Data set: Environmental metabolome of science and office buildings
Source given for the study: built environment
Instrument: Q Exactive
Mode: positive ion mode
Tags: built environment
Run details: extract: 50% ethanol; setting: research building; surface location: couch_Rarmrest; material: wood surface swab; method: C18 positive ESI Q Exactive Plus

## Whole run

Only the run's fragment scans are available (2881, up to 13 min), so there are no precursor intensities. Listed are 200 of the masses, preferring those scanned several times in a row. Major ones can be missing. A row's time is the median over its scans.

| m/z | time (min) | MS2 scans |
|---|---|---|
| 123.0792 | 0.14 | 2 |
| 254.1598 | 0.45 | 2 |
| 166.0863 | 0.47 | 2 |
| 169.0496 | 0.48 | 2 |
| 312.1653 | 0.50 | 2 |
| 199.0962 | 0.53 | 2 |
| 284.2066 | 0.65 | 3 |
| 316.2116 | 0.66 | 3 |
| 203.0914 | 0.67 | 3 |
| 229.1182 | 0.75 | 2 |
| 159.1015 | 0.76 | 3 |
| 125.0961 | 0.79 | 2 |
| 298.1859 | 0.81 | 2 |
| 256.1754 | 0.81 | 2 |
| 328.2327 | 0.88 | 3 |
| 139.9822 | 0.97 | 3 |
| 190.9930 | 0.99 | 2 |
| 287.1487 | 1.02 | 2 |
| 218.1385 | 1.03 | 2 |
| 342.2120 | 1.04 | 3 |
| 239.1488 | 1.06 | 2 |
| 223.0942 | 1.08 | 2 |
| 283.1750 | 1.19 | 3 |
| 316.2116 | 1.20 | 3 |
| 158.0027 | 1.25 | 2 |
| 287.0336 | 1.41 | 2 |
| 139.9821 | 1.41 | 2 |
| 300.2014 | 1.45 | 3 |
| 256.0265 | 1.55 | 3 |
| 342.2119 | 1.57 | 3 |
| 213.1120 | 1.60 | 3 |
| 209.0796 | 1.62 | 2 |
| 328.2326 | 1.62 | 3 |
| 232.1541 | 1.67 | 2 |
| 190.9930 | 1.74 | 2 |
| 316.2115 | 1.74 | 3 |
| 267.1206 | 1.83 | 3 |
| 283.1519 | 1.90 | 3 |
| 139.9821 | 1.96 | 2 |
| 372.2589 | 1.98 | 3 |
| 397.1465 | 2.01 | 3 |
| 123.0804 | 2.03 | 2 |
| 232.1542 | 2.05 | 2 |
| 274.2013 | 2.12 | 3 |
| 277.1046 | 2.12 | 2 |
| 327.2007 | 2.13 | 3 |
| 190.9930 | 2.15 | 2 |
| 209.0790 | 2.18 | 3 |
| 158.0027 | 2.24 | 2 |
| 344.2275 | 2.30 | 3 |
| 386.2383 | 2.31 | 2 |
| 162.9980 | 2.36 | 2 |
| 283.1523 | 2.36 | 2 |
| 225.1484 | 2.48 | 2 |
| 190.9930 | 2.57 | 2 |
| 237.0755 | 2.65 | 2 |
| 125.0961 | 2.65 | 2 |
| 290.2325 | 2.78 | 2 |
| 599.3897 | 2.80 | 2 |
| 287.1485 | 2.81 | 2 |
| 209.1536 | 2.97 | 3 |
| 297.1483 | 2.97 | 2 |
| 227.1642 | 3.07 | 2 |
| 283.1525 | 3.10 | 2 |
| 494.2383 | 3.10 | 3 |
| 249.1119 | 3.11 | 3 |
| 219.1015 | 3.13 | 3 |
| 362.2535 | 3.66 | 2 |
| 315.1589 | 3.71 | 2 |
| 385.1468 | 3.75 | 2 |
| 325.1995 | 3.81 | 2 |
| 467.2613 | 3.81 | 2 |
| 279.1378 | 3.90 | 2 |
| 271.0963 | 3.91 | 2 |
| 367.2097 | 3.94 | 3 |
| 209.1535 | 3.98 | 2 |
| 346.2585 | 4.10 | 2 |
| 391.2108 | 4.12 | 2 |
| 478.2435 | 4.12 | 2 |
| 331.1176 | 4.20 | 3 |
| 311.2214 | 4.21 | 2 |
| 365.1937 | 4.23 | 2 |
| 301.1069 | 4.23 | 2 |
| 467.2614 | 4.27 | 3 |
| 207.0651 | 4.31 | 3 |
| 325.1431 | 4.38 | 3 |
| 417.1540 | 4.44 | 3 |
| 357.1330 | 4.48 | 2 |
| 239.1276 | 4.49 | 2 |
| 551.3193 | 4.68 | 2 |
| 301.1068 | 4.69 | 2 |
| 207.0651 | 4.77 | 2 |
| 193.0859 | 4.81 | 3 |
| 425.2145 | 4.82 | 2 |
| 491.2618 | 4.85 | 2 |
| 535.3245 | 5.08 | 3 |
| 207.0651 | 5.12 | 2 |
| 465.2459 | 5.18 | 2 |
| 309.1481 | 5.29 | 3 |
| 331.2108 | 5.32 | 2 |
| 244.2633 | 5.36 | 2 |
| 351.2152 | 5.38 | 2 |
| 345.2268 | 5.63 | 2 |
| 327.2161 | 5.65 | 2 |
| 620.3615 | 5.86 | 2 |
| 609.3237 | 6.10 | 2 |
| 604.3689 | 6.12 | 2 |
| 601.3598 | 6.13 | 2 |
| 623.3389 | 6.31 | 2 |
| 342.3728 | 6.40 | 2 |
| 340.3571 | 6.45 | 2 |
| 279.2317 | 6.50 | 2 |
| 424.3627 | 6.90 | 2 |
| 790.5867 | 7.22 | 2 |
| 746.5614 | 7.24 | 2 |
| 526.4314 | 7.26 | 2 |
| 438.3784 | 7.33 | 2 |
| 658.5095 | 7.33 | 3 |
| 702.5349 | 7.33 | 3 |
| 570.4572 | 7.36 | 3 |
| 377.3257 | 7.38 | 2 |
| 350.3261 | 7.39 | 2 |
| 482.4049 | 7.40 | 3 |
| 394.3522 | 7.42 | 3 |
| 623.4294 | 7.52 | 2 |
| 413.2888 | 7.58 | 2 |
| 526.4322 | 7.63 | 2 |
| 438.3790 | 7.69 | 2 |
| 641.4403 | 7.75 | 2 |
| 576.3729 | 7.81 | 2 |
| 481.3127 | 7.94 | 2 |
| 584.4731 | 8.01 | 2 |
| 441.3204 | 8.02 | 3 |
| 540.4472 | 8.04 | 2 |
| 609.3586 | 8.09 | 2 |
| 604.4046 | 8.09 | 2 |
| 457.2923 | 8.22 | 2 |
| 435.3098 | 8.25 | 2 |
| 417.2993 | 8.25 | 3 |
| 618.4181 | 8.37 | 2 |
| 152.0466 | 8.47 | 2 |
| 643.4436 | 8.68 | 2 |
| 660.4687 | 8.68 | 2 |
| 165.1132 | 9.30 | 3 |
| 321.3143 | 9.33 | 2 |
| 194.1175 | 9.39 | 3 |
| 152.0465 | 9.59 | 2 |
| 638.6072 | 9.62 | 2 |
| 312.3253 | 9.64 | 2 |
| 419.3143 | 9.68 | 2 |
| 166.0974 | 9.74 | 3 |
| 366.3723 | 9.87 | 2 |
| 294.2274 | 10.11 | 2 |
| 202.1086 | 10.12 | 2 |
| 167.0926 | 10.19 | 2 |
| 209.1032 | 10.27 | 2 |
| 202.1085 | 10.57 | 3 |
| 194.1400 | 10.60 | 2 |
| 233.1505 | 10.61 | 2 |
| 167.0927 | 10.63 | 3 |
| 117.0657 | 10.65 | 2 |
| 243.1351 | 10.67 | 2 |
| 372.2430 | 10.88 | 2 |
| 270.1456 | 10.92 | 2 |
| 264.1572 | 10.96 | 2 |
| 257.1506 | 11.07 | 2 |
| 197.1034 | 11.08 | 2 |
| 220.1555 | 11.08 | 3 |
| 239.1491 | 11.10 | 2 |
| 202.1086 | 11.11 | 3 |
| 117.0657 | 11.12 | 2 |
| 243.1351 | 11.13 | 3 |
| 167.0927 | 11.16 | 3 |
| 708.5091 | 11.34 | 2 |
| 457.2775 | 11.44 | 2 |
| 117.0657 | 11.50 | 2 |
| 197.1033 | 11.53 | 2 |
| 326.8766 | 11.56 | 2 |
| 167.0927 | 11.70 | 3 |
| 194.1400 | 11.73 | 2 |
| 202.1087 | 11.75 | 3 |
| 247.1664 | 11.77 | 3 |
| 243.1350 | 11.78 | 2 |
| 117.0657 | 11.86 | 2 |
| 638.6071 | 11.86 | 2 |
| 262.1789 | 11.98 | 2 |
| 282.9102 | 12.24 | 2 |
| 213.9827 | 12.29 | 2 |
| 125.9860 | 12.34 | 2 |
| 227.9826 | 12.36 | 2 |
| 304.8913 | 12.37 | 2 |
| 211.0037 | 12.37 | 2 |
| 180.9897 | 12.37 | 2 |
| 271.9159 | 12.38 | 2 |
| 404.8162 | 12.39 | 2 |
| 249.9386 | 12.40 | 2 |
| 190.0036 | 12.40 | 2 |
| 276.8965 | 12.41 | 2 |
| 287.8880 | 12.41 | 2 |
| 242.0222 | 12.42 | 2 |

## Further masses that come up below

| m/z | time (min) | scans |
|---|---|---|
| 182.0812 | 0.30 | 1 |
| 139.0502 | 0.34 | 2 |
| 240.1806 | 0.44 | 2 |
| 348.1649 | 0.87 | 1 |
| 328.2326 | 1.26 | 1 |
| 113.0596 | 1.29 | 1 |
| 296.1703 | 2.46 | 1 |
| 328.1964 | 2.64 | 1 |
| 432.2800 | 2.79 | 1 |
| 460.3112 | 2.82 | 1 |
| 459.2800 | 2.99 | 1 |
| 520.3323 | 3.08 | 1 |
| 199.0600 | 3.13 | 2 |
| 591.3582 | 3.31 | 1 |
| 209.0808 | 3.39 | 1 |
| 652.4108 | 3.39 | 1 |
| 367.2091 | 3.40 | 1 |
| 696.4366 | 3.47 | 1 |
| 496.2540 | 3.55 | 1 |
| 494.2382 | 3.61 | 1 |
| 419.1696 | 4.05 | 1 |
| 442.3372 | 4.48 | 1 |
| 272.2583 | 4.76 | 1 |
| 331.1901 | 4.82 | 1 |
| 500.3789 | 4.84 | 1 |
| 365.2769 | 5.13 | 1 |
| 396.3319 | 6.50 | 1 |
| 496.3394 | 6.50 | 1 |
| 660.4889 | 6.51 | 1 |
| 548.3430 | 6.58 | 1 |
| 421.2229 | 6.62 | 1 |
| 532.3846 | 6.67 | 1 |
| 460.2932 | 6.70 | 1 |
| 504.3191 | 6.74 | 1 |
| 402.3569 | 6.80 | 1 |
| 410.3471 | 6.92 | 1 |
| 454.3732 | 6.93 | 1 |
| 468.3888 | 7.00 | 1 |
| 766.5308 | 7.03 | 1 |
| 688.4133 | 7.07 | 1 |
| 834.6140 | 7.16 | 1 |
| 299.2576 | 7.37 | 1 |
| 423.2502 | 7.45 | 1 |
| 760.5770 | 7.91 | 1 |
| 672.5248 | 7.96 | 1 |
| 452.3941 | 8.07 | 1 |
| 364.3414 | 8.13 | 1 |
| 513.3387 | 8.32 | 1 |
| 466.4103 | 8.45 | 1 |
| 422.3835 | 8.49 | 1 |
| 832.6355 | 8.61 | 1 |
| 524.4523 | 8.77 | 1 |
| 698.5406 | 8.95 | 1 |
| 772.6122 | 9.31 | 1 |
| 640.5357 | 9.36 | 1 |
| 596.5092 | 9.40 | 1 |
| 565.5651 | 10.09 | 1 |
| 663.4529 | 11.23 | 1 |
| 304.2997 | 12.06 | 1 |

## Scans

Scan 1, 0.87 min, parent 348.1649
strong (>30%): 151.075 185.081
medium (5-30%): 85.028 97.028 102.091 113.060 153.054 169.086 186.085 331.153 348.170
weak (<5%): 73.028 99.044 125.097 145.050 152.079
Tentatively COc1cc(CCO)ccc1OC1OC(CO)C(O)C(O)C1O or a related isomer (C15H22O8, [M+NH4]+).
Peak formulas, by exact mass:
- 73.028: C3H5O2+
- 85.028: C4H5O2+
- 97.028: C5H5O2+
- 99.044: C5H7O2+
- 113.060: C6H9O2+
- 125.097: C8H13O+
- 145.050: C6H9O4+
- 151.075: C9H11O2+
- 153.054: C8H9O3+
- 169.086: C9H13O3+
- 185.081: C9H13O4+

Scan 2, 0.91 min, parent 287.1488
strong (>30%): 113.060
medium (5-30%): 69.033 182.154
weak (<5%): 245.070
Tentatively C=C(C)C(=O)OCCOCCOCCOC(=O)C(=C)C (C14H22O6, [M+H]+).
Candidates for C14H22O6 [M+H]+, with the chance of each:
- C=C(C)C(=O)OCCOCCOCCOC(=O)C(=C)C 0.53
- other 0.47
Peak formulas, by exact mass:
- 69.033: C4H5O+
- 113.060: C6H9O2+

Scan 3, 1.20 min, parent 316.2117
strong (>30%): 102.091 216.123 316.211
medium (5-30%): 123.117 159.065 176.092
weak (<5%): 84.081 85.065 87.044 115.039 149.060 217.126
Tentatively COC(=O)CCC(=O)OCCN1C(C)(C)CC(O)CC1(C)C (C16H29NO5, [M+H]+).
Candidates for C16H29NO5 [M+H]+, with the chance of each:
- COC(=O)CCC(=O)OCCN1C(C)(C)CC(O)CC1(C)C 0.64
- C=C(CC(=O)OC)OOCCN1C(C)(C)CC(O)CC1(C)C 0.06
- COC(=O)CCC(=O)OCCN1C(C)(C)CCC(O)C1(C)C 0.03
- other 0.27
Peak formulas, by exact mass:
- 84.081: C5H10N+
- 85.065: C5H9O+
- 87.044: C4H7O2+
- 102.091: C5H12NO+
- 115.039: C5H7O3+
- 123.117: C9H15+
- 149.060: C9H9O2+
- 159.065: C7H11O4+
- 176.092: C7H14NO4+
- 216.123: C10H18NO4+
- 316.211: C16H30NO5+ (precursor)

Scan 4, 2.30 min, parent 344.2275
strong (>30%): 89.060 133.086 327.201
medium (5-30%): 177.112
[M+NH4]+ of C14H30O8: heptaethylene glycol, OCCOCCOCCOCCOCCOCCOCCO. Class: Organooxygen compounds.
Candidates for C14H30O8 [M+NH4]+, with the chance of each:
- heptaethylene glycol, OCCOCCOCCOCCOCCOCCOCCO 0.96
- other 0.04
Peak formulas, by exact mass:
- 89.060: C4H9O2+ from *CCOCCO
- 133.086: C6H13O3+ from *CCOCCOCCO
- 177.112: C8H17O4+ from *CCOCCOCCOCCO
- 327.201: C14H31O8+ (NH3 lost)

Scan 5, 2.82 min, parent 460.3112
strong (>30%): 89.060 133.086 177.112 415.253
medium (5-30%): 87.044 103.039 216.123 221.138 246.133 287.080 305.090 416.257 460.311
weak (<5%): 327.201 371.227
Tentatively PEG-10EO, CCOCCOCCOCCOCCOCCOCCOCCOCCOCCO (C20H42O10, [M+NH4]+). Class: Organooxygen compounds.
Candidates for C20H42O10 [M+NH4]+, with the chance of each:
- PEG-10EO, CCOCCOCCOCCOCCOCCOCCOCCOCCOCCO 0.54
- other 0.46
Peak formulas, by exact mass:
- 87.044: C4H7O2+
- 89.060: C4H9O2+
- 103.039: C4H7O3+
- 133.086: C6H13O3+
- 177.112: C8H17O4+
- 216.123: C10H18NO4+
- 221.138: C10H21O5+
- 246.133: C11H20NO5+
- 327.201: C14H31O8+
- 371.227: C16H35O9+ (C4H11NO lost)
- 415.253: C18H39O10+ (C2H7N lost)
- 460.311: C20H46NO10+ (precursor)

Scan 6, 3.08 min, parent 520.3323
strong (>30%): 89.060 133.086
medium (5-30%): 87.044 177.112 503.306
undecaethylene glycol, C22H46O12, [M+NH4]+, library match (level 2). SMILES OCCOCCOCCOCCOCCOCCOCCOCCOCCOCCOCCO. Class: Organooxygen compounds.
Peak formulas, by exact mass:
- 87.044: C4H7O2+
- 89.060: C4H9O2+ from *CCOCCO
- 133.086: C6H13O3+ from *CCOCCOCCO
- 177.112: C8H17O4+ from *CCOCCOCCOCCO
- 503.306: C22H47O12+ (NH3 lost)

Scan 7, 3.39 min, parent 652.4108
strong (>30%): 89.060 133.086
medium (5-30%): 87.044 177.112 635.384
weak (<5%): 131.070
Formula C28H58O15, ion [M+NH4]+. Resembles HO-PEG14-OH (OCCOCCOCCOCCOCCOCCOCCOCCOCCOCCOCCOCCOCCOCCO) but not peak for peak; possibly an isomer.
Peak formulas, by exact mass:
- 87.044: C4H7O2+
- 89.060: C4H9O2+
- 131.070: C6H11O3+
- 133.086: C6H13O3+
- 177.112: C8H17O4+

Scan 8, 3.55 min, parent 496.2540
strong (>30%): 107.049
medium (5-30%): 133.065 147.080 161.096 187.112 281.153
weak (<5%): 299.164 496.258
Tentatively OCC1OC(OC(CCc2ccc(O)cc2)CC(O)CCc2ccc(O)cc2)C(O)C(O)C1O or a related isomer (C25H34O9, [M+NH4]+).
Peak formulas, by exact mass:
- 107.049: C7H7O+
- 133.065: C9H9O+
- 147.080: C10H11O+
- 161.096: C11H13O+
- 187.112: C13H15O+
- 299.164: C19H23O3+
- 496.258: C25H38NO9+ (precursor)

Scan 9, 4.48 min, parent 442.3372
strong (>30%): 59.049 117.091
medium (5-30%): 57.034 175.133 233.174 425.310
[M+NH4]+ of C21H44O8, probably PPG (7), CC(O)COC(C)COC(C)COC(C)COC(C)COC(C)COC(C)CO. Class: Organooxygen compounds.
Candidates for C21H44O8 [M+NH4]+, with the chance of each:
- PPG (7), CC(O)COC(C)COC(C)COC(C)COC(C)COC(C)COC(C)CO 0.86
- CC(O)COCC(C)OCC(C)OCC(C)OCC(C)OCC(C)OCC(C)O 0.03
- other 0.11
Peak formulas, by exact mass:
- 57.034: C3H5O+
- 59.049: C3H7O+
- 117.091: C6H13O2+
- 175.133: C9H19O3+
- 233.174: C12H25O4+
- 425.310: C21H45O8+ (NH3 lost)

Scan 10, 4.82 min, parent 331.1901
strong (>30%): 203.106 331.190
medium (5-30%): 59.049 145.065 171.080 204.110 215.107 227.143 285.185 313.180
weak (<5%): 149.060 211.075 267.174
Tentatively 15-Hydroxy-7-oxodehydroabietic acid, CC(C)(O)c1ccc2c(c1)C(=O)CC1C(C)(C(=O)O)CCCC21C or a related isomer (C20H26O4, [M+H]+).
Candidates for C20H26O4 [M+H]+, with the chance of each:
- 15-Hydroxy-7-oxodehydroabietic acid, CC(C)(O)c1ccc2c(c1)C(=O)CC1C(C)(C(=O)O)CCCC21C 0.39
- other 0.61
Peak formulas, by exact mass:
- 59.049: C3H7O+
- 145.065: C10H9O+
- 149.060: C9H9O2+
- 171.080: C12H11O+
- 203.106: C13H15O2+
- 215.107: C14H15O2+
- 227.143: C16H19O+
- 267.174: C19H23O+ (CH2O2 + H2O lost)
- 285.185: C19H25O2+ (CH2O2 lost)
- 313.180: C20H25O3+ (H2O lost)
- 331.190: C20H27O4+ (precursor)

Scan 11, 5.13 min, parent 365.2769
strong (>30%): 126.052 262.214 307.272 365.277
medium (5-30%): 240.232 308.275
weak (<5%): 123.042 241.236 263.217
[M+Na]+ of C19H38N2O3: Lauramidopropyl betaine, CCCCCCCCCCCC(=O)NCCC[N+](C)(C)CC(=O)[O-], or an isomer much like it. Class: Carboxylic acids and derivatives.
Peak formulas, by exact mass:
- 123.042: C5H8NaO2+
- 126.052: C4H9NNaO2+
- 240.232: C15H30NO+
- 262.214: C15H29NNaO+
- 307.272: C17H36N2NaO+ (C2H2O2 lost)
- 365.277: C19H38N2NaO3+ (precursor)

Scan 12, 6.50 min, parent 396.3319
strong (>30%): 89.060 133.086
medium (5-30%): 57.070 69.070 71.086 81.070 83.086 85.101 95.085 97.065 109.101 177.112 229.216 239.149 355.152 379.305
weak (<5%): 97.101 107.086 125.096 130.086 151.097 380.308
Tentatively 2-[2-[2-[2-(2-decoxyethoxy)ethoxy]ethoxy]ethoxy]ethanol, CCCCCCCCCCOCCOCCOCCOCCOCCO or a related isomer (C20H42O6, [M+NH4]+). Class: Organooxygen compounds.
Peak formulas, by exact mass:
- 57.070: C4H9+
- 69.070: C5H9+
- 71.086: C5H11+
- 81.070: C6H9+
- 83.086: C6H11+
- 85.101: C6H13+
- 89.060: C4H9O2+
- 95.085: C7H11+
- 97.065: C6H9O+
- 97.101: C7H13+
- 107.086: C8H11+
- 109.101: C8H13+
- 125.096: C8H13O+
- 133.086: C6H13O3+
- 151.097: C6H15O4+
- 177.112: C8H17O4+
- 239.149: C10H23O6+
- 379.305: C20H43O6+ (NH3 lost)

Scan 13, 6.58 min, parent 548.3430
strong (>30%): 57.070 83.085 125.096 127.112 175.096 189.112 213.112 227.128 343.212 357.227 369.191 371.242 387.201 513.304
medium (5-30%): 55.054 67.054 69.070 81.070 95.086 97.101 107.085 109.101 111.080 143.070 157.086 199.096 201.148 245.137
Tentatively CCCCCCCC(=O)OCC(COC(=O)CCC(=O)OC(C)CC(=O)O)OC(=O)CCCCCCC or a related isomer (C27H46O10, [M+NH4]+).
Peak formulas, by exact mass:
- 55.054: C4H7+
- 57.070: C4H9+
- 67.054: C5H7+
- 69.070: C5H9+
- 81.070: C6H9+
- 83.085: C6H11+
- 95.086: C7H11+
- 97.101: C7H13+
- 107.085: C8H11+
- 109.101: C8H13+
- 111.080: C7H11O+
- 125.096: C8H13O+
- 127.112: C8H15O+
- 143.070: C7H11O3+
- 157.086: C8H13O3+
- 175.096: C8H15O4+
- 189.112: C9H17O4+
- 199.096: C10H15O4+
- 201.148: C11H21O3+
- 213.112: C11H17O4+
- 227.128: C12H19O4+
- 343.212: C18H31O6+
- 357.227: C19H33O6+
- 371.242: C20H35O6+
- 387.201: C19H31O8+
- 513.304: C27H45O9+ (H2O + NH3 lost)

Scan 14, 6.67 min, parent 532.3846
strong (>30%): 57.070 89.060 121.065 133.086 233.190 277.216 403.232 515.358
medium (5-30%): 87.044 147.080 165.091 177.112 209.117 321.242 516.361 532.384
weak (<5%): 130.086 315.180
[M+NH4]+ of C28H50O8, probably CC(C)(C)CC(C)(C)c1ccc(OCCOCCOCCOCCOCCOCCOCCO)cc1. Class: Benzene and substituted derivatives.
Candidates for C28H50O8 [M+NH4]+, with the chance of each:
- CC(C)(C)CC(C)(C)c1ccc(OCCOCCOCCOCCOCCOCCOCCO)cc1 0.75
- other 0.25
Peak formulas, by exact mass:
- 57.070: C4H9+ from *C(C)(C)C
- 87.044: C4H7O2+
- 121.065: C8H9O+
- 147.080: C10H11O+
- 165.091: C10H13O2+
- 209.117: C12H17O3+
- 233.190: C16H25O+ from *CCOc1ccc(C(C)(C)CC(C)(C)C)cc1
- 277.216: C18H29O2+ from *CCOCCOc1ccc(C(C)(C)CC(C)(C)C)cc1
- 315.180: C16H27O6+
- 403.232: C20H35O8+ from *c1ccc(OCCOCCOCCOCCOCCOCCOCCO)cc1
- 515.358: C28H51O8+ (NH3 lost)
- 532.384: C28H54NO8+ (precursor)

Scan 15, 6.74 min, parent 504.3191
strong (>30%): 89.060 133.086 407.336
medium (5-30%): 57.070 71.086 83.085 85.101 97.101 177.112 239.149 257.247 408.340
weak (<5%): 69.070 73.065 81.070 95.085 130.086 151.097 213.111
Likely C12-alkyl-5-ethoxy-sulfate, CCCCCCCCCCCCOCCOCCOCCOCCOCCOS(=O)(=O)O or a close isomer (C22H46O9S, [M+NH4]+). Class: Organic sulfuric acids and derivatives.
Peak formulas, by exact mass:
- 57.070: C4H9+
- 69.070: C5H9+
- 71.086: C5H11+
- 73.065: C4H9O+
- 81.070: C6H9+
- 83.085: C6H11+
- 85.101: C6H13+
- 89.060: C4H9O2+
- 95.085: C7H11+
- 97.101: C7H13+
- 133.086: C6H13O3+
- 151.097: C6H15O4+
- 177.112: C8H17O4+
- 213.111: C11H17O4+
- 239.149: C10H23O6+
- 257.247: C16H33O2+
- 407.336: C22H47O6+ (H3NO3S lost)

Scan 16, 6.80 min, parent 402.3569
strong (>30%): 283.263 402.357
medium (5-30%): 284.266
Tentatively 2-hexadecanoyloxyethyl-bis(2-hydroxyethyl)-methylazanium, CCCCCCCCCCCCCCCC(=O)OCC[N+](C)(CCO)CCO or a related isomer (C23H48NO4, [M]+).
Peak formulas, by exact mass:
- 283.263: C18H35O2+
- 402.357: C23H48NO4+ (precursor)

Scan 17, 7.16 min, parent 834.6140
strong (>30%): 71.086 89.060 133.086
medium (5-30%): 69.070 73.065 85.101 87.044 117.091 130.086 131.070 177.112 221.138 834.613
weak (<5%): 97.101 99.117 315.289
Tentatively CCCCCCCCCCCCCOCCOCCOCCOCCOCCOCCOCCOCCOCCOCCOCCOCCOCCOCCO or a related isomer (C41H84O15, [M+NH4]+). Class: Organooxygen compounds.
Candidates for C41H84O15 [M+NH4]+, with the chance of each:
- CCCCCCCCCCCCCOCCOCCOCCOCCOCCOCCOCCOCCOCCOCCOCCOCCOCCOCCO 0.37
- CC(C)CCCCCCCCCCOCCOCCOCCOCCOCCOCCOCCOCCOCCOCCOCCOCCOCCOCCO 0.05
- other 0.58
Peak formulas, by exact mass:
- 69.070: C5H9+
- 71.086: C5H11+
- 73.065: C4H9O+
- 85.101: C6H13+
- 87.044: C4H7O2+
- 89.060: C4H9O2+
- 97.101: C7H13+
- 99.117: C7H15+
- 117.091: C6H13O2+
- 131.070: C6H11O3+
- 133.086: C6H13O3+
- 177.112: C8H17O4+
- 221.138: C10H21O5+
- 315.289: C19H39O3+
- 834.613: C41H88NO15+ (precursor)

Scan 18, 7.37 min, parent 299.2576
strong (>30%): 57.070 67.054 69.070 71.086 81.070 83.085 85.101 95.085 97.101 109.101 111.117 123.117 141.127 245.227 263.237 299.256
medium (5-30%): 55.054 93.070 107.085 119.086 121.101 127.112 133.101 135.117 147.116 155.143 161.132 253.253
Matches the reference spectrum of 9,10-Dihydroxystearic acid. Formula C18H36O4, ion [M+H-H2O]+, structure CCCCCCCCC(O)C(O)CCCCCCCC(=O)O. The spectrum does not place double bonds or branches. Compound class: Lipids and lipid-like molecules > Fatty Acyls.
Peak formulas, by exact mass:
- 55.054: C4H7+
- 57.070: C4H9+
- 67.054: C5H7+
- 69.070: C5H9+
- 71.086: C5H11+
- 81.070: C6H9+
- 83.085: C6H11+
- 85.101: C6H13+
- 95.085: C7H11+
- 97.101: C7H13+
- 109.101: C8H13+
- 111.117: C8H15+
- 123.117: C9H15+
- 133.101: C10H13+
- 141.127: C9H17O+
- 147.116: C11H15+
- 155.143: C10H19O+
- 245.227: C18H29+ (3 H2O lost)
- 253.253: C17H33O+ (CH2O2 lost)
- 263.237: C18H31O+ (2 H2O lost)
- 299.256: C18H35O3+ (precursor)

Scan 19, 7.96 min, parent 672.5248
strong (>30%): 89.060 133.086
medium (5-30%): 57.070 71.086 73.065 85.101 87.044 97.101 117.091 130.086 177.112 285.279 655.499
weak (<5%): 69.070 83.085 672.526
Tentatively CCCCCCCCCCCCCCOCCOCCOCCOCCOCCOCCOCCOCCOCCOCCO or a related isomer (C34H70O11, [M+NH4]+). Class: Organooxygen compounds.
Peak formulas, by exact mass:
- 57.070: C4H9+
- 69.070: C5H9+
- 71.086: C5H11+
- 73.065: C4H9O+
- 83.085: C6H11+
- 85.101: C6H13+
- 87.044: C4H7O2+
- 89.060: C4H9O2+
- 97.101: C7H13+
- 117.091: C6H13O2+
- 133.086: C6H13O3+
- 177.112: C8H17O4+
- 285.279: C18H37O2+
- 655.499: C34H71O11+ (NH3 lost)
- 672.526: C34H74NO11+ (precursor)

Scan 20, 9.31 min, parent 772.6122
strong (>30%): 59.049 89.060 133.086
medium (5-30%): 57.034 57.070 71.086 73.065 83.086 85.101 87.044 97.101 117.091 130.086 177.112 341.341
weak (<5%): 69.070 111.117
Tentatively CCCCCCCCCCCCCCCCCCOCCOCCOCCOCCOCCOCCOCCOCCOCCOCCOCCO or a related isomer (C40H82O12, [M+NH4]+). Class: Organooxygen compounds.
Peak formulas, by exact mass:
- 57.034: C3H5O+
- 57.070: C4H9+
- 59.049: C3H7O+
- 69.070: C5H9+
- 71.086: C5H11+
- 73.065: C4H9O+
- 83.086: C6H11+
- 85.101: C6H13+
- 87.044: C4H7O2+
- 89.060: C4H9O2+
- 97.101: C7H13+
- 111.117: C8H15+
- 117.091: C6H13O2+
- 133.086: C6H13O3+
- 177.112: C8H17O4+
- 341.341: C22H45O2+

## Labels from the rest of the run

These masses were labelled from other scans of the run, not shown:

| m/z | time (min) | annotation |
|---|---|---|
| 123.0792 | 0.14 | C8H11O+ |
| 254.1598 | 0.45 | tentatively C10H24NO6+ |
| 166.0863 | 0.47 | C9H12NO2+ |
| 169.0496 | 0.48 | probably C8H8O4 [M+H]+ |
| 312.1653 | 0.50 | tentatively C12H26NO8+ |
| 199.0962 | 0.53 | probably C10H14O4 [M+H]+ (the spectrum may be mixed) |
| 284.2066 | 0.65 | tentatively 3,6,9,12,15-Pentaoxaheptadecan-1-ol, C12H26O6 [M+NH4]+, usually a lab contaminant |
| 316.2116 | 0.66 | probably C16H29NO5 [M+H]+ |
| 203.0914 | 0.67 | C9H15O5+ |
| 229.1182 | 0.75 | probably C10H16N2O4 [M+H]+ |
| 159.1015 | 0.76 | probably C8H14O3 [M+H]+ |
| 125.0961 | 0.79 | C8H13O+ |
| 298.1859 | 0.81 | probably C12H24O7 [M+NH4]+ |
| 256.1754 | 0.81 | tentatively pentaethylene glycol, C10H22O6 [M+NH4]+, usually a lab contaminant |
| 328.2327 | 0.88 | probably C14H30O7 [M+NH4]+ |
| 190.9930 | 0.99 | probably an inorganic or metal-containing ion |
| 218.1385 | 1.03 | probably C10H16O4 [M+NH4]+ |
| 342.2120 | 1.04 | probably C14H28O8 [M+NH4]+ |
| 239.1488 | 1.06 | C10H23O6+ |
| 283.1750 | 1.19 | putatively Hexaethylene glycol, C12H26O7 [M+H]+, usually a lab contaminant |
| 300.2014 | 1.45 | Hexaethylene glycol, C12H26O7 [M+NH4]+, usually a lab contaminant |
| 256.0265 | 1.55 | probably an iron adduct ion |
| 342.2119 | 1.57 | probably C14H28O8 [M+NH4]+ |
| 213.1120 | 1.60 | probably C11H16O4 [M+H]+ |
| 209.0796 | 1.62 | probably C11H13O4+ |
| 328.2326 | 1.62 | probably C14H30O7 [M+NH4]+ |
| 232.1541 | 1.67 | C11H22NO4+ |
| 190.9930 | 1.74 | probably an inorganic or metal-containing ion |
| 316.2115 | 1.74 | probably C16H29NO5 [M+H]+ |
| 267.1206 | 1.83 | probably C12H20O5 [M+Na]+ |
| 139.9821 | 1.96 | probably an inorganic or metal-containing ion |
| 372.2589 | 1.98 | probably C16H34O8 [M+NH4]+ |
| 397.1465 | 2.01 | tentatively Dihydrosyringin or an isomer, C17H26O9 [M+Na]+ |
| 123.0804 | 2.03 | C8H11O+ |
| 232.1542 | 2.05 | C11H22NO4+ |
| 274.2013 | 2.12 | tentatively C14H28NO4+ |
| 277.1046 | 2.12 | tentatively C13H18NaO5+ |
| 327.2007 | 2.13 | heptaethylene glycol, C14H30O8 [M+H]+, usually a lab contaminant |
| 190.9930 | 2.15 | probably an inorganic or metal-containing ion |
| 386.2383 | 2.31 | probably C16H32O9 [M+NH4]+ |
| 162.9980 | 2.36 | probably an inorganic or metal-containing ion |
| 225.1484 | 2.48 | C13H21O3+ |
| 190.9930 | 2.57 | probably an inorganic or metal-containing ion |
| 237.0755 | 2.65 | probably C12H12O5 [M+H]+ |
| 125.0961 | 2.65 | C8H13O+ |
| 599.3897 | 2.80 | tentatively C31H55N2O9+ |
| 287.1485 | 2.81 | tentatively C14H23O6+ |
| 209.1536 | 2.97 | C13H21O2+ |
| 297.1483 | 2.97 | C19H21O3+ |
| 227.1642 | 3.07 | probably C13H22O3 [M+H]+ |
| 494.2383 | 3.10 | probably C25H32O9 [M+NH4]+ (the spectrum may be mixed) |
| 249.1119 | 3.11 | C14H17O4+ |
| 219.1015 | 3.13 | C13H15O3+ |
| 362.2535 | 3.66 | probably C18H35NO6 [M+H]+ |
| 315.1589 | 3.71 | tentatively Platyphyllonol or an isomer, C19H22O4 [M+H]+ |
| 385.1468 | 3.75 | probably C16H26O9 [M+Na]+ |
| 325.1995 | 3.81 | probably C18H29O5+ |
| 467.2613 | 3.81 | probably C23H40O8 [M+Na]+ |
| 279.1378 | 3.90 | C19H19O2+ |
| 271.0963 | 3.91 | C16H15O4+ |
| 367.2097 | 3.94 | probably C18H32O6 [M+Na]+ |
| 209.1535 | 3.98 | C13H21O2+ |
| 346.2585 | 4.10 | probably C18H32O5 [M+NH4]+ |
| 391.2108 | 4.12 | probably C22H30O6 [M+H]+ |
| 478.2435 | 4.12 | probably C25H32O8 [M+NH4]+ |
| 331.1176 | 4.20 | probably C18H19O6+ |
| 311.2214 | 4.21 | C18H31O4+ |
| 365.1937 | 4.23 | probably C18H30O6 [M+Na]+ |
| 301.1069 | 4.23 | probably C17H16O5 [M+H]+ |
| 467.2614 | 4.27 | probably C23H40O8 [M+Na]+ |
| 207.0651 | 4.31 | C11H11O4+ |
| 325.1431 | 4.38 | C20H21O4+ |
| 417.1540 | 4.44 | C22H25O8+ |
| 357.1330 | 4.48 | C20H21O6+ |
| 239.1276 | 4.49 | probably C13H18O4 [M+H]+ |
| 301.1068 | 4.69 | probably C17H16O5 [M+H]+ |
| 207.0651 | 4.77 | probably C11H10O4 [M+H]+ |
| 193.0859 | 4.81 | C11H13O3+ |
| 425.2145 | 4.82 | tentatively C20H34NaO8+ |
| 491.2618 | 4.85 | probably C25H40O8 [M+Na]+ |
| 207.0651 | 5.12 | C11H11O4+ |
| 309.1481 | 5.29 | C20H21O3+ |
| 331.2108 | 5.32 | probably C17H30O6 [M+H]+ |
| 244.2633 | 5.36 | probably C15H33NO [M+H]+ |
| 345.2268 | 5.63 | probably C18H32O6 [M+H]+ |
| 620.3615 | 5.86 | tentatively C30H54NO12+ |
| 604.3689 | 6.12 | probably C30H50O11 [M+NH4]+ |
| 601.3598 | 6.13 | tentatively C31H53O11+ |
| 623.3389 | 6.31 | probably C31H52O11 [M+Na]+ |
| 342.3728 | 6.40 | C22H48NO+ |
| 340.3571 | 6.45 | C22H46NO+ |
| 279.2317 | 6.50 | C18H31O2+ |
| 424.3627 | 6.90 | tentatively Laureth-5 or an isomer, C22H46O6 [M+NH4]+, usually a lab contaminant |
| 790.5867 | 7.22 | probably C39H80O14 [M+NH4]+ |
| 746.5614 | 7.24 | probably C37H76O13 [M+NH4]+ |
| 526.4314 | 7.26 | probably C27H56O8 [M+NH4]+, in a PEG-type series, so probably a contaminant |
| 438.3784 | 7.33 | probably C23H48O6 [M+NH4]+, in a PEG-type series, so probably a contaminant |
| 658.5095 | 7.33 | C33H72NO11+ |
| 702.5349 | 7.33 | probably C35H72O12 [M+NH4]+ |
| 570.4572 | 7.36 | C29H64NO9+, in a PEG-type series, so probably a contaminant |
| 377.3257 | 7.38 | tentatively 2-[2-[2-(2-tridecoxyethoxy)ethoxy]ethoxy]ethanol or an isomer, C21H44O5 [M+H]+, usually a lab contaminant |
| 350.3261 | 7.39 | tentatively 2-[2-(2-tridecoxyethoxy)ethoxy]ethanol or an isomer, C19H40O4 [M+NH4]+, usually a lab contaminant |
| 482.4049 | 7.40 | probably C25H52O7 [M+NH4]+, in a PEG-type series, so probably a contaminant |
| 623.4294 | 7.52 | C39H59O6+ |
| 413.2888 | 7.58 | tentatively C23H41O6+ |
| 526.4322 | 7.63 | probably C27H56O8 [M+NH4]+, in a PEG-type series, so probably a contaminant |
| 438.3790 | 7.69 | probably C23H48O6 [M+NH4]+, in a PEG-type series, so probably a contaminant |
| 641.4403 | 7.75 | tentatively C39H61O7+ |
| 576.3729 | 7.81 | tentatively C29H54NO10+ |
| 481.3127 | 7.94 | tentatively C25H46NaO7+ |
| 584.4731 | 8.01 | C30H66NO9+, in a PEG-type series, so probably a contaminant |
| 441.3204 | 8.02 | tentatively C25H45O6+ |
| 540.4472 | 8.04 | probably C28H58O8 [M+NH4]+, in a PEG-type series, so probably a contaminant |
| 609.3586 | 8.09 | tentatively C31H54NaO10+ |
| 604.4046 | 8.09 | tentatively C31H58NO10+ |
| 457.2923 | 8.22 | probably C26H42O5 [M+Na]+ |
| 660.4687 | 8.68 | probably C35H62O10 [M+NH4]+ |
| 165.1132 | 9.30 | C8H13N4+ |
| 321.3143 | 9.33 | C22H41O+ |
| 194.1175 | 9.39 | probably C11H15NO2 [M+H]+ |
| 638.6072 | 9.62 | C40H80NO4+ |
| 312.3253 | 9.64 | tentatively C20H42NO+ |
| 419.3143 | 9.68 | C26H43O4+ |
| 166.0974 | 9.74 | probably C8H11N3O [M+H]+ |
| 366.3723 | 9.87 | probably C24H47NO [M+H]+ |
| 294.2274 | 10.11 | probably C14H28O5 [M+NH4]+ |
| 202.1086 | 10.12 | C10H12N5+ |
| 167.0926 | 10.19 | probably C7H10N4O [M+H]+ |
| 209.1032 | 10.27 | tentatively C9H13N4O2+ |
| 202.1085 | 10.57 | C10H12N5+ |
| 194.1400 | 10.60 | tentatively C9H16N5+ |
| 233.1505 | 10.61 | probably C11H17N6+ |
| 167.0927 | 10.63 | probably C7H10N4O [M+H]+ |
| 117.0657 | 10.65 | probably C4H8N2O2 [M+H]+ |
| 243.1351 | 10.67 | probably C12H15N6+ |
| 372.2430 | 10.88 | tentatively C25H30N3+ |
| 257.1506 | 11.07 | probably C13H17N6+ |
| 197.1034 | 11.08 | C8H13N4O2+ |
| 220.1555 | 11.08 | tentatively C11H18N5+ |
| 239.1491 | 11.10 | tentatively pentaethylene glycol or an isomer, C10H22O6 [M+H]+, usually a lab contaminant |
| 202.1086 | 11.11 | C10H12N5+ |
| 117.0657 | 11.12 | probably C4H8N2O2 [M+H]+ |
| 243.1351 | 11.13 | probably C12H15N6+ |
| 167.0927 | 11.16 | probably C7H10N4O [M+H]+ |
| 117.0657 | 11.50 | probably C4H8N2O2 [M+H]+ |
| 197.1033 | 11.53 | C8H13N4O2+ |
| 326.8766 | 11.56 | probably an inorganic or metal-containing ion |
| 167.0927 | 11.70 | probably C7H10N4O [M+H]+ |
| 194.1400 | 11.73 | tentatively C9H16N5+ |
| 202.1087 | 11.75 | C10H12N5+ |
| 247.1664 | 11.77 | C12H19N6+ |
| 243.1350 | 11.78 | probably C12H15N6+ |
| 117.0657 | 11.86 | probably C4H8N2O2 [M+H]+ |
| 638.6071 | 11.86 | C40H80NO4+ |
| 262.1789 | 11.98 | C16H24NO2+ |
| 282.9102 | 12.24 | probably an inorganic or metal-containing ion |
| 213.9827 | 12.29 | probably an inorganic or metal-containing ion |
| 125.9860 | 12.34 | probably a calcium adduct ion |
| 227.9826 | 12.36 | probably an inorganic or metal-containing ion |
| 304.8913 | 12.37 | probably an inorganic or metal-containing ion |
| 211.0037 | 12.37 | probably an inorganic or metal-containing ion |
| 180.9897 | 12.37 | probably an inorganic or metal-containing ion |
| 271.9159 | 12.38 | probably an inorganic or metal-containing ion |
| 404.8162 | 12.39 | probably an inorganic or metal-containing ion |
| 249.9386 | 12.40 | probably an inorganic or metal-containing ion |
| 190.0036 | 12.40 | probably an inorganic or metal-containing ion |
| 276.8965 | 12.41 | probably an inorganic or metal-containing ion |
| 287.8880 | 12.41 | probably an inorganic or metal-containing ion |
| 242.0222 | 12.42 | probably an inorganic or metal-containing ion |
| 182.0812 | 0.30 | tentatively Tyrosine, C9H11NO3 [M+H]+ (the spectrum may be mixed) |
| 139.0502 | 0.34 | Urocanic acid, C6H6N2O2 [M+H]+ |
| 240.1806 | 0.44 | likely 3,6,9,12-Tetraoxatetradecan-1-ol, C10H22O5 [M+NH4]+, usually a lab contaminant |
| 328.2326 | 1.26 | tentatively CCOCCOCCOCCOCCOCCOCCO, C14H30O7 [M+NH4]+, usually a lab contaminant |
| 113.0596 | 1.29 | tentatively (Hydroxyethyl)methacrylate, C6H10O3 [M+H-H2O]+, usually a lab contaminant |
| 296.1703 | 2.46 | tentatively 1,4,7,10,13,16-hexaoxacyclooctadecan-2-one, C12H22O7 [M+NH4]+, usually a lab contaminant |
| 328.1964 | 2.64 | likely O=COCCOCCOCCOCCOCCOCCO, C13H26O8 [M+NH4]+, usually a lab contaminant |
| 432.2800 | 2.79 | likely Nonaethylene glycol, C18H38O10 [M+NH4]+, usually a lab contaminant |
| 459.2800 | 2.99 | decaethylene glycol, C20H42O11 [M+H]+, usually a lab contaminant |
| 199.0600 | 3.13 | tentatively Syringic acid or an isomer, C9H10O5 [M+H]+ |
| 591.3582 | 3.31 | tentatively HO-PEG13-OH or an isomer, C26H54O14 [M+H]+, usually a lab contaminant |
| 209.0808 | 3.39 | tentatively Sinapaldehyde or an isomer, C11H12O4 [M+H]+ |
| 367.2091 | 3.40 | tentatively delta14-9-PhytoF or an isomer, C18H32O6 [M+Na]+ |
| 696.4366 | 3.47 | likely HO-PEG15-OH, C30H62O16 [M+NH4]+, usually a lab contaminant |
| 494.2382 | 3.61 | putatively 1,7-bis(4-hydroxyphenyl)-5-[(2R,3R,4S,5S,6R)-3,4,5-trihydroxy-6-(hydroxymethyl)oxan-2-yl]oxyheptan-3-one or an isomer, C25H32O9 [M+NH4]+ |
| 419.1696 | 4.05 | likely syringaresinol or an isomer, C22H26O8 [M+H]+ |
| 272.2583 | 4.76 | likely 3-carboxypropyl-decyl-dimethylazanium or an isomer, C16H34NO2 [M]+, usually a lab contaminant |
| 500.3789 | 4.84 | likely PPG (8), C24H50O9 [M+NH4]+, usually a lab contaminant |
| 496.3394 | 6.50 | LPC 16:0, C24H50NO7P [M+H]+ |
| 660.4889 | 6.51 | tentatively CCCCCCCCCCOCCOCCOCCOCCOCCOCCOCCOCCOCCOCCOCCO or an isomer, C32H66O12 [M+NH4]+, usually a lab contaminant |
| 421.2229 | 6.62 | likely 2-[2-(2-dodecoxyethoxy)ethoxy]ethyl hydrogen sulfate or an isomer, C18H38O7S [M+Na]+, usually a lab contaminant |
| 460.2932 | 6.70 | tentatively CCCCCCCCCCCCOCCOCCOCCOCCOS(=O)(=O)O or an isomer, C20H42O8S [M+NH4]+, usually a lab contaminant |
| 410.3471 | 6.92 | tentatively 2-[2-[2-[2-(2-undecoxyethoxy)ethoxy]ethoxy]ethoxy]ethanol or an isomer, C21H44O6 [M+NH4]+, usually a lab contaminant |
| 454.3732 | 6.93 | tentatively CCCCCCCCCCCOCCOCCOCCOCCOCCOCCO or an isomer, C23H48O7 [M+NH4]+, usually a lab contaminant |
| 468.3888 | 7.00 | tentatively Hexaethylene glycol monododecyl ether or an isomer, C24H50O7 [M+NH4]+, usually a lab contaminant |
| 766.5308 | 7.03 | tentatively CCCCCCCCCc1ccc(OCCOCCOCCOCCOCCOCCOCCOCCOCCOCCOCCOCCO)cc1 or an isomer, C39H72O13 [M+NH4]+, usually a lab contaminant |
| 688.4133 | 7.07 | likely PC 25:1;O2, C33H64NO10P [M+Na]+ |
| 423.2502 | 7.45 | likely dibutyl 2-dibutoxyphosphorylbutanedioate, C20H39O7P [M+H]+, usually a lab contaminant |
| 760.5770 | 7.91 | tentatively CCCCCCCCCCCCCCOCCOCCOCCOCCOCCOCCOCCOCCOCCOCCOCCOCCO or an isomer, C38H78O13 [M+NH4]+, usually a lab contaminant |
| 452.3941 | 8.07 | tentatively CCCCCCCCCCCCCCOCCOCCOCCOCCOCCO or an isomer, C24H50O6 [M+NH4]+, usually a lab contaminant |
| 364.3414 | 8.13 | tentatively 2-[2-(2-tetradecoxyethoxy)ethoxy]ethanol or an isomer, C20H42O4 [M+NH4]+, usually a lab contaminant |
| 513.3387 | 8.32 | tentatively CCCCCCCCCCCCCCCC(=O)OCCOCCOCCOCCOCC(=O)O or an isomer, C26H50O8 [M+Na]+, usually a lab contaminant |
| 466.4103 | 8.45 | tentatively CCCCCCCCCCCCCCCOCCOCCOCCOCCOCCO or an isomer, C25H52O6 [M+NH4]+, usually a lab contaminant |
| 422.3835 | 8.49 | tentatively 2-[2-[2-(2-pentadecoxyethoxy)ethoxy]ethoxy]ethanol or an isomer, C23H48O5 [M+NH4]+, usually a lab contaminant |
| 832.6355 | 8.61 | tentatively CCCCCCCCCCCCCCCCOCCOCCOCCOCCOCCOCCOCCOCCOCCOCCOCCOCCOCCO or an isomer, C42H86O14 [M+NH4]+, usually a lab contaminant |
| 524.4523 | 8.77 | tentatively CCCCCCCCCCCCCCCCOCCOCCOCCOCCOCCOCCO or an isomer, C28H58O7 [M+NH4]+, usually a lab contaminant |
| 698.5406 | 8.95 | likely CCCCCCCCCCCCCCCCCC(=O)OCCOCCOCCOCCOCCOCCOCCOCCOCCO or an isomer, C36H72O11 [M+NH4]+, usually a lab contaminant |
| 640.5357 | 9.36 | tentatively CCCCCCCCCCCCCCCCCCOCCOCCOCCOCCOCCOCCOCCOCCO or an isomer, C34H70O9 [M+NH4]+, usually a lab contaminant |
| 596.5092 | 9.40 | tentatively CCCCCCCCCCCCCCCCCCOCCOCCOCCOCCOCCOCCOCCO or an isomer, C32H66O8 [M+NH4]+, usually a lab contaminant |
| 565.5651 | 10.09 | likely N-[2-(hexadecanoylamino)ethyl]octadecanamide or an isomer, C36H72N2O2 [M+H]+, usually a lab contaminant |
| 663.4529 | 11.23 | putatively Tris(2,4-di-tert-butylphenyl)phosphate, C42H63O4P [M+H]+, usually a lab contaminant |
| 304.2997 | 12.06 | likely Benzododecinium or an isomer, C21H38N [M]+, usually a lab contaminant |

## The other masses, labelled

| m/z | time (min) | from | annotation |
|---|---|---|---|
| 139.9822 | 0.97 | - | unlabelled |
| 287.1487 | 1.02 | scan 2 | tentatively C=C(C)C(=O)OCCOCCOCCOC(=O)C(=C)C, C14H22O6 [M+H]+, usually a lab contaminant |
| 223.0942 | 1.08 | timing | probably [M+Na]+ of the molecule that gives 218.1385 (C10H16O4) |
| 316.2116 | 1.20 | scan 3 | tentatively COC(=O)CCC(=O)OCCN1C(C)(C)CC(O)CC1(C)C, C16H29NO5 [M+H]+, usually a lab contaminant |
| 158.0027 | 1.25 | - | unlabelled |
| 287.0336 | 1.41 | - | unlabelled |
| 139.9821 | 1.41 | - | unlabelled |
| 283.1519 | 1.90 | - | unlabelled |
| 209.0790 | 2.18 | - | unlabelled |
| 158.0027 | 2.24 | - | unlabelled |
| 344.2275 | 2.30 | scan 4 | heptaethylene glycol, C14H30O8 [M+NH4]+, usually a lab contaminant |
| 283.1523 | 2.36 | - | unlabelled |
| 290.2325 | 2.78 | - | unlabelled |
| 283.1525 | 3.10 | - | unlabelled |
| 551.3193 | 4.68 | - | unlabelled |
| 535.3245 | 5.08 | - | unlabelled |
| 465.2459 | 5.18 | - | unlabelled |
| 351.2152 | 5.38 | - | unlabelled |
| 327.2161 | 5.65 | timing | probably [M+H-H2O]+ of the molecule that gives 345.2268 (C18H32O6) |
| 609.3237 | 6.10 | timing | probably [M+Na]+ of the molecule that gives 604.3689 (C30H50O11) |
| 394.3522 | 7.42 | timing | probably [M+NH4]+ of the molecule that gives 377.3257 (C21H44O5), usually a lab contaminant |
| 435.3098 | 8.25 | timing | probably [M+H]+ of the molecule that gives 457.2923 (C26H42O5) |
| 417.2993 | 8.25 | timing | probably [M+H-H2O]+ of the molecule that gives 457.2923 (C26H42O5) |
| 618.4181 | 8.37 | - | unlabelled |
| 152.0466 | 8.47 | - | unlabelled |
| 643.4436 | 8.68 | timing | probably [M+H]+ of the molecule that gives 660.4687 (C35H62O10) |
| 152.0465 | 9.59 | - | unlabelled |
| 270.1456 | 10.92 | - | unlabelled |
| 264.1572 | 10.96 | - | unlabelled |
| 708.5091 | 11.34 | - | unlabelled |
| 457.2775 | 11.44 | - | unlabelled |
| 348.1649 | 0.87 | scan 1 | tentatively COc1cc(CCO)ccc1OC1OC(CO)C(O)C(O)C1O or an isomer, C15H22O8 [M+NH4]+ |
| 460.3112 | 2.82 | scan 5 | tentatively PEG-10EO, C20H42O10 [M+NH4]+, usually a lab contaminant |
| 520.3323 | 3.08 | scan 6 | putatively undecaethylene glycol, C22H46O12 [M+NH4]+, usually a lab contaminant |
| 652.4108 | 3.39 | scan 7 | tentatively HO-PEG14-OH or an isomer, C28H58O15 [M+NH4]+, usually a lab contaminant |
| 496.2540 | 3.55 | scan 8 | tentatively OCC1OC(OC(CCc2ccc(O)cc2)CC(O)CCc2ccc(O)cc2)C(O)C(O)C1O or an isomer, C25H34O9 [M+NH4]+ |
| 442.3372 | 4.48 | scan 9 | likely PPG (7), C21H44O8 [M+NH4]+, usually a lab contaminant |
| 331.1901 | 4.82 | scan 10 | tentatively 15-Hydroxy-7-oxodehydroabietic acid or an isomer, C20H26O4 [M+H]+ |
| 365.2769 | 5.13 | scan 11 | Lauramidopropyl betaine or an isomer, C19H38N2O3 [M+Na]+, usually a lab contaminant |
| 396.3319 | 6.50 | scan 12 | tentatively 2-[2-[2-[2-(2-decoxyethoxy)ethoxy]ethoxy]ethoxy]ethanol or an isomer, C20H42O6 [M+NH4]+, usually a lab contaminant |
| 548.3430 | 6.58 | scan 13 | tentatively CCCCCCCC(=O)OCC(COC(=O)CCC(=O)OC(C)CC(=O)O)OC(=O)CCCCCCC or an isomer, C27H46O10 [M+NH4]+ |
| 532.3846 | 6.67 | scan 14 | likely CC(C)(C)CC(C)(C)c1ccc(OCCOCCOCCOCCOCCOCCOCCO)cc1, C28H50O8 [M+NH4]+, usually a lab contaminant |
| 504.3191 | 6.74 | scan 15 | likely C12-alkyl-5-ethoxy-sulfate or an isomer, C22H46O9S [M+NH4]+, usually a lab contaminant |
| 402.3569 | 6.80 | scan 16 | tentatively 2-hexadecanoyloxyethyl-bis(2-hydroxyethyl)-methylazanium or an isomer, C23H48NO4 [M]+, usually a lab contaminant |
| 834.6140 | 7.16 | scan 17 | tentatively CCCCCCCCCCCCCOCCOCCOCCOCCOCCOCCOCCOCCOCCOCCOCCOCCOCCOCCO or an isomer, C41H84O15 [M+NH4]+, usually a lab contaminant |
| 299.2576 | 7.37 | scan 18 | putatively 9,10-Dihydroxystearic acid or an isomer, C18H36O4 [M+H-H2O]+ |
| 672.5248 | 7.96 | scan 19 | tentatively CCCCCCCCCCCCCCOCCOCCOCCOCCOCCOCCOCCOCCOCCOCCO or an isomer, C34H70O11 [M+NH4]+, usually a lab contaminant |
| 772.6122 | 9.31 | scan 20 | tentatively CCCCCCCCCCCCCCCCCCOCCOCCOCCOCCOCCOCCOCCOCCOCCOCCOCCO or an isomer, C40H82O12 [M+NH4]+, usually a lab contaminant |

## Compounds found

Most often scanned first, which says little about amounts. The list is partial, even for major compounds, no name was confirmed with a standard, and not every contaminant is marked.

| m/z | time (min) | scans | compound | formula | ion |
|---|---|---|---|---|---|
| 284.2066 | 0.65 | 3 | tentatively 3,6,9,12,15-Pentaoxaheptadecan-1-ol, usually a lab contaminant | C12H26O6 | [M+NH4]+ |
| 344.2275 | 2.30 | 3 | heptaethylene glycol, usually a lab contaminant | C14H30O8 | [M+NH4]+ |
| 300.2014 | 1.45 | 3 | Hexaethylene glycol, usually a lab contaminant | C12H26O7 | [M+NH4]+ |
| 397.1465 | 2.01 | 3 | tentatively Dihydrosyringin or an isomer | C17H26O9 | [M+Na]+ |
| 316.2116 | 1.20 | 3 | tentatively COC(=O)CCC(=O)OCCN1C(C)(C)CC(O)CC1(C)C, usually a lab contaminant | C16H29NO5 | [M+H]+ |
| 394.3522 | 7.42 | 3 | tentatively 2-[2-[2-(2-tridecoxyethoxy)ethoxy]ethoxy]ethanol or an isomer, usually a lab contaminant | C21H44O5 | probably [M+NH4]+ |
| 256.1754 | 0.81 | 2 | tentatively pentaethylene glycol, usually a lab contaminant | C10H22O6 | [M+NH4]+ |
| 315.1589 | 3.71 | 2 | tentatively Platyphyllonol or an isomer | C19H22O4 | [M+H]+ |
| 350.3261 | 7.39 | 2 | tentatively 2-[2-(2-tridecoxyethoxy)ethoxy]ethanol or an isomer, usually a lab contaminant | C19H40O4 | [M+NH4]+ |
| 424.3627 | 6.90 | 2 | tentatively Laureth-5 or an isomer, usually a lab contaminant | C22H46O6 | [M+NH4]+ |
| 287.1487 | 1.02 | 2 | tentatively C=C(C)C(=O)OCCOCCOCCOC(=O)C(=C)C, usually a lab contaminant | C14H22O6 | [M+H]+ |
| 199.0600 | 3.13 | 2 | tentatively Syringic acid or an isomer | C9H10O5 | [M+H]+ |
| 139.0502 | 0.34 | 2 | Urocanic acid | C6H6N2O2 | [M+H]+ |
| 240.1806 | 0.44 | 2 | likely 3,6,9,12-Tetraoxatetradecan-1-ol, usually a lab contaminant | C10H22O5 | [M+NH4]+ |
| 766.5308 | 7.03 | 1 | tentatively CCCCCCCCCc1ccc(OCCOCCOCCOCCOCCOCCOCCOCCOCCOCCOCCOCCO)cc1 or an isomer, usually a lab contaminant | C39H72O13 | [M+NH4]+ |
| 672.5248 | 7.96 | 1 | tentatively CCCCCCCCCCCCCCOCCOCCOCCOCCOCCOCCOCCOCCOCCOCCO or an isomer, usually a lab contaminant | C34H70O11 | [M+NH4]+ |
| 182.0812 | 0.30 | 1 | tentatively Tyrosine (the spectrum may be mixed) | C9H11NO3 | [M+H]+ |
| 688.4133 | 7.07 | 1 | likely PC 25:1;O2 | C33H64NO10P | [M+Na]+ |
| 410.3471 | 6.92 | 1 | tentatively 2-[2-[2-[2-(2-undecoxyethoxy)ethoxy]ethoxy]ethoxy]ethanol or an isomer, usually a lab contaminant | C21H44O6 | [M+NH4]+ |
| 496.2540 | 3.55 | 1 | tentatively OCC1OC(OC(CCc2ccc(O)cc2)CC(O)CCc2ccc(O)cc2)C(O)C(O)C1O or an isomer | C25H34O9 | [M+NH4]+ |
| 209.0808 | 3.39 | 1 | tentatively Sinapaldehyde or an isomer | C11H12O4 | [M+H]+ |
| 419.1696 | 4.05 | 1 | likely syringaresinol or an isomer | C22H26O8 | [M+H]+ |
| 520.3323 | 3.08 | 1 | putatively undecaethylene glycol, usually a lab contaminant | C22H46O12 | [M+NH4]+ |
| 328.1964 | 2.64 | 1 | likely O=COCCOCCOCCOCCOCCOCCO, usually a lab contaminant | C13H26O8 | [M+NH4]+ |
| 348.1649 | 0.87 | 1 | tentatively COc1cc(CCO)ccc1OC1OC(CO)C(O)C(O)C1O or an isomer | C15H22O8 | [M+NH4]+ |
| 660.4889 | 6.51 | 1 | tentatively CCCCCCCCCCOCCOCCOCCOCCOCCOCCOCCOCCOCCOCCOCCO or an isomer, usually a lab contaminant | C32H66O12 | [M+NH4]+ |
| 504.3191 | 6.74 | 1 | likely C12-alkyl-5-ethoxy-sulfate or an isomer, usually a lab contaminant | C22H46O9S | [M+NH4]+ |
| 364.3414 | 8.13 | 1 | tentatively 2-[2-(2-tetradecoxyethoxy)ethoxy]ethanol or an isomer, usually a lab contaminant | C20H42O4 | [M+NH4]+ |
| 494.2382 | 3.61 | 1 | putatively 1,7-bis(4-hydroxyphenyl)-5-[(2R,3R,4S,5S,6R)-3,4,5-trihydroxy-6-(hydroxymethyl)oxan-2-yl]oxyheptan-3-one or an isomer | C25H32O9 | [M+NH4]+ |
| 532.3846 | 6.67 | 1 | likely CC(C)(C)CC(C)(C)c1ccc(OCCOCCOCCOCCOCCOCCOCCO)cc1, usually a lab contaminant | C28H50O8 | [M+NH4]+ |
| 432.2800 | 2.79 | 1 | likely Nonaethylene glycol, usually a lab contaminant | C18H38O10 | [M+NH4]+ |
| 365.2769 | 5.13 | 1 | Lauramidopropyl betaine or an isomer, usually a lab contaminant | C19H38N2O3 | [M+Na]+ |
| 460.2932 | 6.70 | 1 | tentatively CCCCCCCCCCCCOCCOCCOCCOCCOS(=O)(=O)O or an isomer, usually a lab contaminant | C20H42O8S | [M+NH4]+ |
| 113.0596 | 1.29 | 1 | tentatively (Hydroxyethyl)methacrylate, usually a lab contaminant | C6H10O3 | [M+H-H2O]+ |
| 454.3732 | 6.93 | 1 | tentatively CCCCCCCCCCCOCCOCCOCCOCCOCCOCCO or an isomer, usually a lab contaminant | C23H48O7 | [M+NH4]+ |
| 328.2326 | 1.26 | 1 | tentatively CCOCCOCCOCCOCCOCCOCCO, usually a lab contaminant | C14H30O7 | [M+NH4]+ |
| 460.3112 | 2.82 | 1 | tentatively PEG-10EO, usually a lab contaminant | C20H42O10 | [M+NH4]+ |
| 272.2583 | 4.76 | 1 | likely 3-carboxypropyl-decyl-dimethylazanium or an isomer, usually a lab contaminant | C16H34NO2 | [M]+ |
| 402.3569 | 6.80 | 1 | tentatively 2-hexadecanoyloxyethyl-bis(2-hydroxyethyl)-methylazanium or an isomer, usually a lab contaminant | C23H48NO4 | [M]+ |
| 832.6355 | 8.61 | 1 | tentatively CCCCCCCCCCCCCCCCOCCOCCOCCOCCOCCOCCOCCOCCOCCOCCOCCOCCOCCO or an isomer, usually a lab contaminant | C42H86O14 | [M+NH4]+ |
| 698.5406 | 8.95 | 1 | likely CCCCCCCCCCCCCCCCCC(=O)OCCOCCOCCOCCOCCOCCOCCOCCOCCO or an isomer, usually a lab contaminant | C36H72O11 | [M+NH4]+ |
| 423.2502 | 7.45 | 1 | likely dibutyl 2-dibutoxyphosphorylbutanedioate, usually a lab contaminant | C20H39O7P | [M+H]+ |
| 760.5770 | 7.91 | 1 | tentatively CCCCCCCCCCCCCCOCCOCCOCCOCCOCCOCCOCCOCCOCCOCCOCCOCCO or an isomer, usually a lab contaminant | C38H78O13 | [M+NH4]+ |
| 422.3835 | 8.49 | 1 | tentatively 2-[2-[2-(2-pentadecoxyethoxy)ethoxy]ethoxy]ethanol or an isomer, usually a lab contaminant | C23H48O5 | [M+NH4]+ |
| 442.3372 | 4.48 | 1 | likely PPG (7), usually a lab contaminant | C21H44O8 | [M+NH4]+ |
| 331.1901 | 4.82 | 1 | tentatively 15-Hydroxy-7-oxodehydroabietic acid or an isomer | C20H26O4 | [M+H]+ |
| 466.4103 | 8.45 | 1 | tentatively CCCCCCCCCCCCCCCOCCOCCOCCOCCOCCO or an isomer, usually a lab contaminant | C25H52O6 | [M+NH4]+ |
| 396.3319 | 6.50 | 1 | tentatively 2-[2-[2-[2-(2-decoxyethoxy)ethoxy]ethoxy]ethoxy]ethanol or an isomer, usually a lab contaminant | C20H42O6 | [M+NH4]+ |
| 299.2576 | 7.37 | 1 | putatively 9,10-Dihydroxystearic acid or an isomer | C18H36O4 | [M+H-H2O]+ |
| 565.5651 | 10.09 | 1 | likely N-[2-(hexadecanoylamino)ethyl]octadecanamide or an isomer, usually a lab contaminant | C36H72N2O2 | [M+H]+ |
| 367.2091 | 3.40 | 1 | tentatively delta14-9-PhytoF or an isomer | C18H32O6 | [M+Na]+ |
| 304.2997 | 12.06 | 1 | likely Benzododecinium or an isomer, usually a lab contaminant | C21H38N | [M]+ |
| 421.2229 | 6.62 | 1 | likely 2-[2-(2-dodecoxyethoxy)ethoxy]ethyl hydrogen sulfate or an isomer, usually a lab contaminant | C18H38O7S | [M+Na]+ |
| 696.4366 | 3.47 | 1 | likely HO-PEG15-OH, usually a lab contaminant | C30H62O16 | [M+NH4]+ |
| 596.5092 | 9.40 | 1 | tentatively CCCCCCCCCCCCCCCCCCOCCOCCOCCOCCOCCOCCOCCO or an isomer, usually a lab contaminant | C32H66O8 | [M+NH4]+ |
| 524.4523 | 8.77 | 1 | tentatively CCCCCCCCCCCCCCCCOCCOCCOCCOCCOCCOCCO or an isomer, usually a lab contaminant | C28H58O7 | [M+NH4]+ |
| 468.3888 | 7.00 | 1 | tentatively Hexaethylene glycol monododecyl ether or an isomer, usually a lab contaminant | C24H50O7 | [M+NH4]+ |
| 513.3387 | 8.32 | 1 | tentatively CCCCCCCCCCCCCCCC(=O)OCCOCCOCCOCCOCC(=O)O or an isomer, usually a lab contaminant | C26H50O8 | [M+Na]+ |
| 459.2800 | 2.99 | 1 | decaethylene glycol, usually a lab contaminant | C20H42O11 | [M+H]+ |
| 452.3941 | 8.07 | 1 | tentatively CCCCCCCCCCCCCCOCCOCCOCCOCCOCCO or an isomer, usually a lab contaminant | C24H50O6 | [M+NH4]+ |
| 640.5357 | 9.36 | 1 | tentatively CCCCCCCCCCCCCCCCCCOCCOCCOCCOCCOCCOCCOCCOCCO or an isomer, usually a lab contaminant | C34H70O9 | [M+NH4]+ |
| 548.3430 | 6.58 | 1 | tentatively CCCCCCCC(=O)OCC(COC(=O)CCC(=O)OC(C)CC(=O)O)OC(=O)CCCCCCC or an isomer | C27H46O10 | [M+NH4]+ |
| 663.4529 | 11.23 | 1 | putatively Tris(2,4-di-tert-butylphenyl)phosphate, usually a lab contaminant | C42H63O4P | [M+H]+ |
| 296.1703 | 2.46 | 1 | tentatively 1,4,7,10,13,16-hexaoxacyclooctadecan-2-one, usually a lab contaminant | C12H22O7 | [M+NH4]+ |
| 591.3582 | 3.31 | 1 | tentatively HO-PEG13-OH or an isomer, usually a lab contaminant | C26H54O14 | [M+H]+ |
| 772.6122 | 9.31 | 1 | tentatively CCCCCCCCCCCCCCCCCCOCCOCCOCCOCCOCCOCCOCCOCCOCCOCCOCCO or an isomer, usually a lab contaminant | C40H82O12 | [M+NH4]+ |
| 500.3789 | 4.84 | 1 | likely PPG (8), usually a lab contaminant | C24H50O9 | [M+NH4]+ |
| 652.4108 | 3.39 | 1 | tentatively HO-PEG14-OH or an isomer, usually a lab contaminant | C28H58O15 | [M+NH4]+ |
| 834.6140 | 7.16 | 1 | tentatively CCCCCCCCCCCCCOCCOCCOCCOCCOCCOCCOCCOCCOCCOCCOCCOCCOCCOCCO or an isomer, usually a lab contaminant | C41H84O15 | [M+NH4]+ |
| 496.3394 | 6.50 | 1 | LPC 16:0 | C24H50NO7P | [M+H]+ |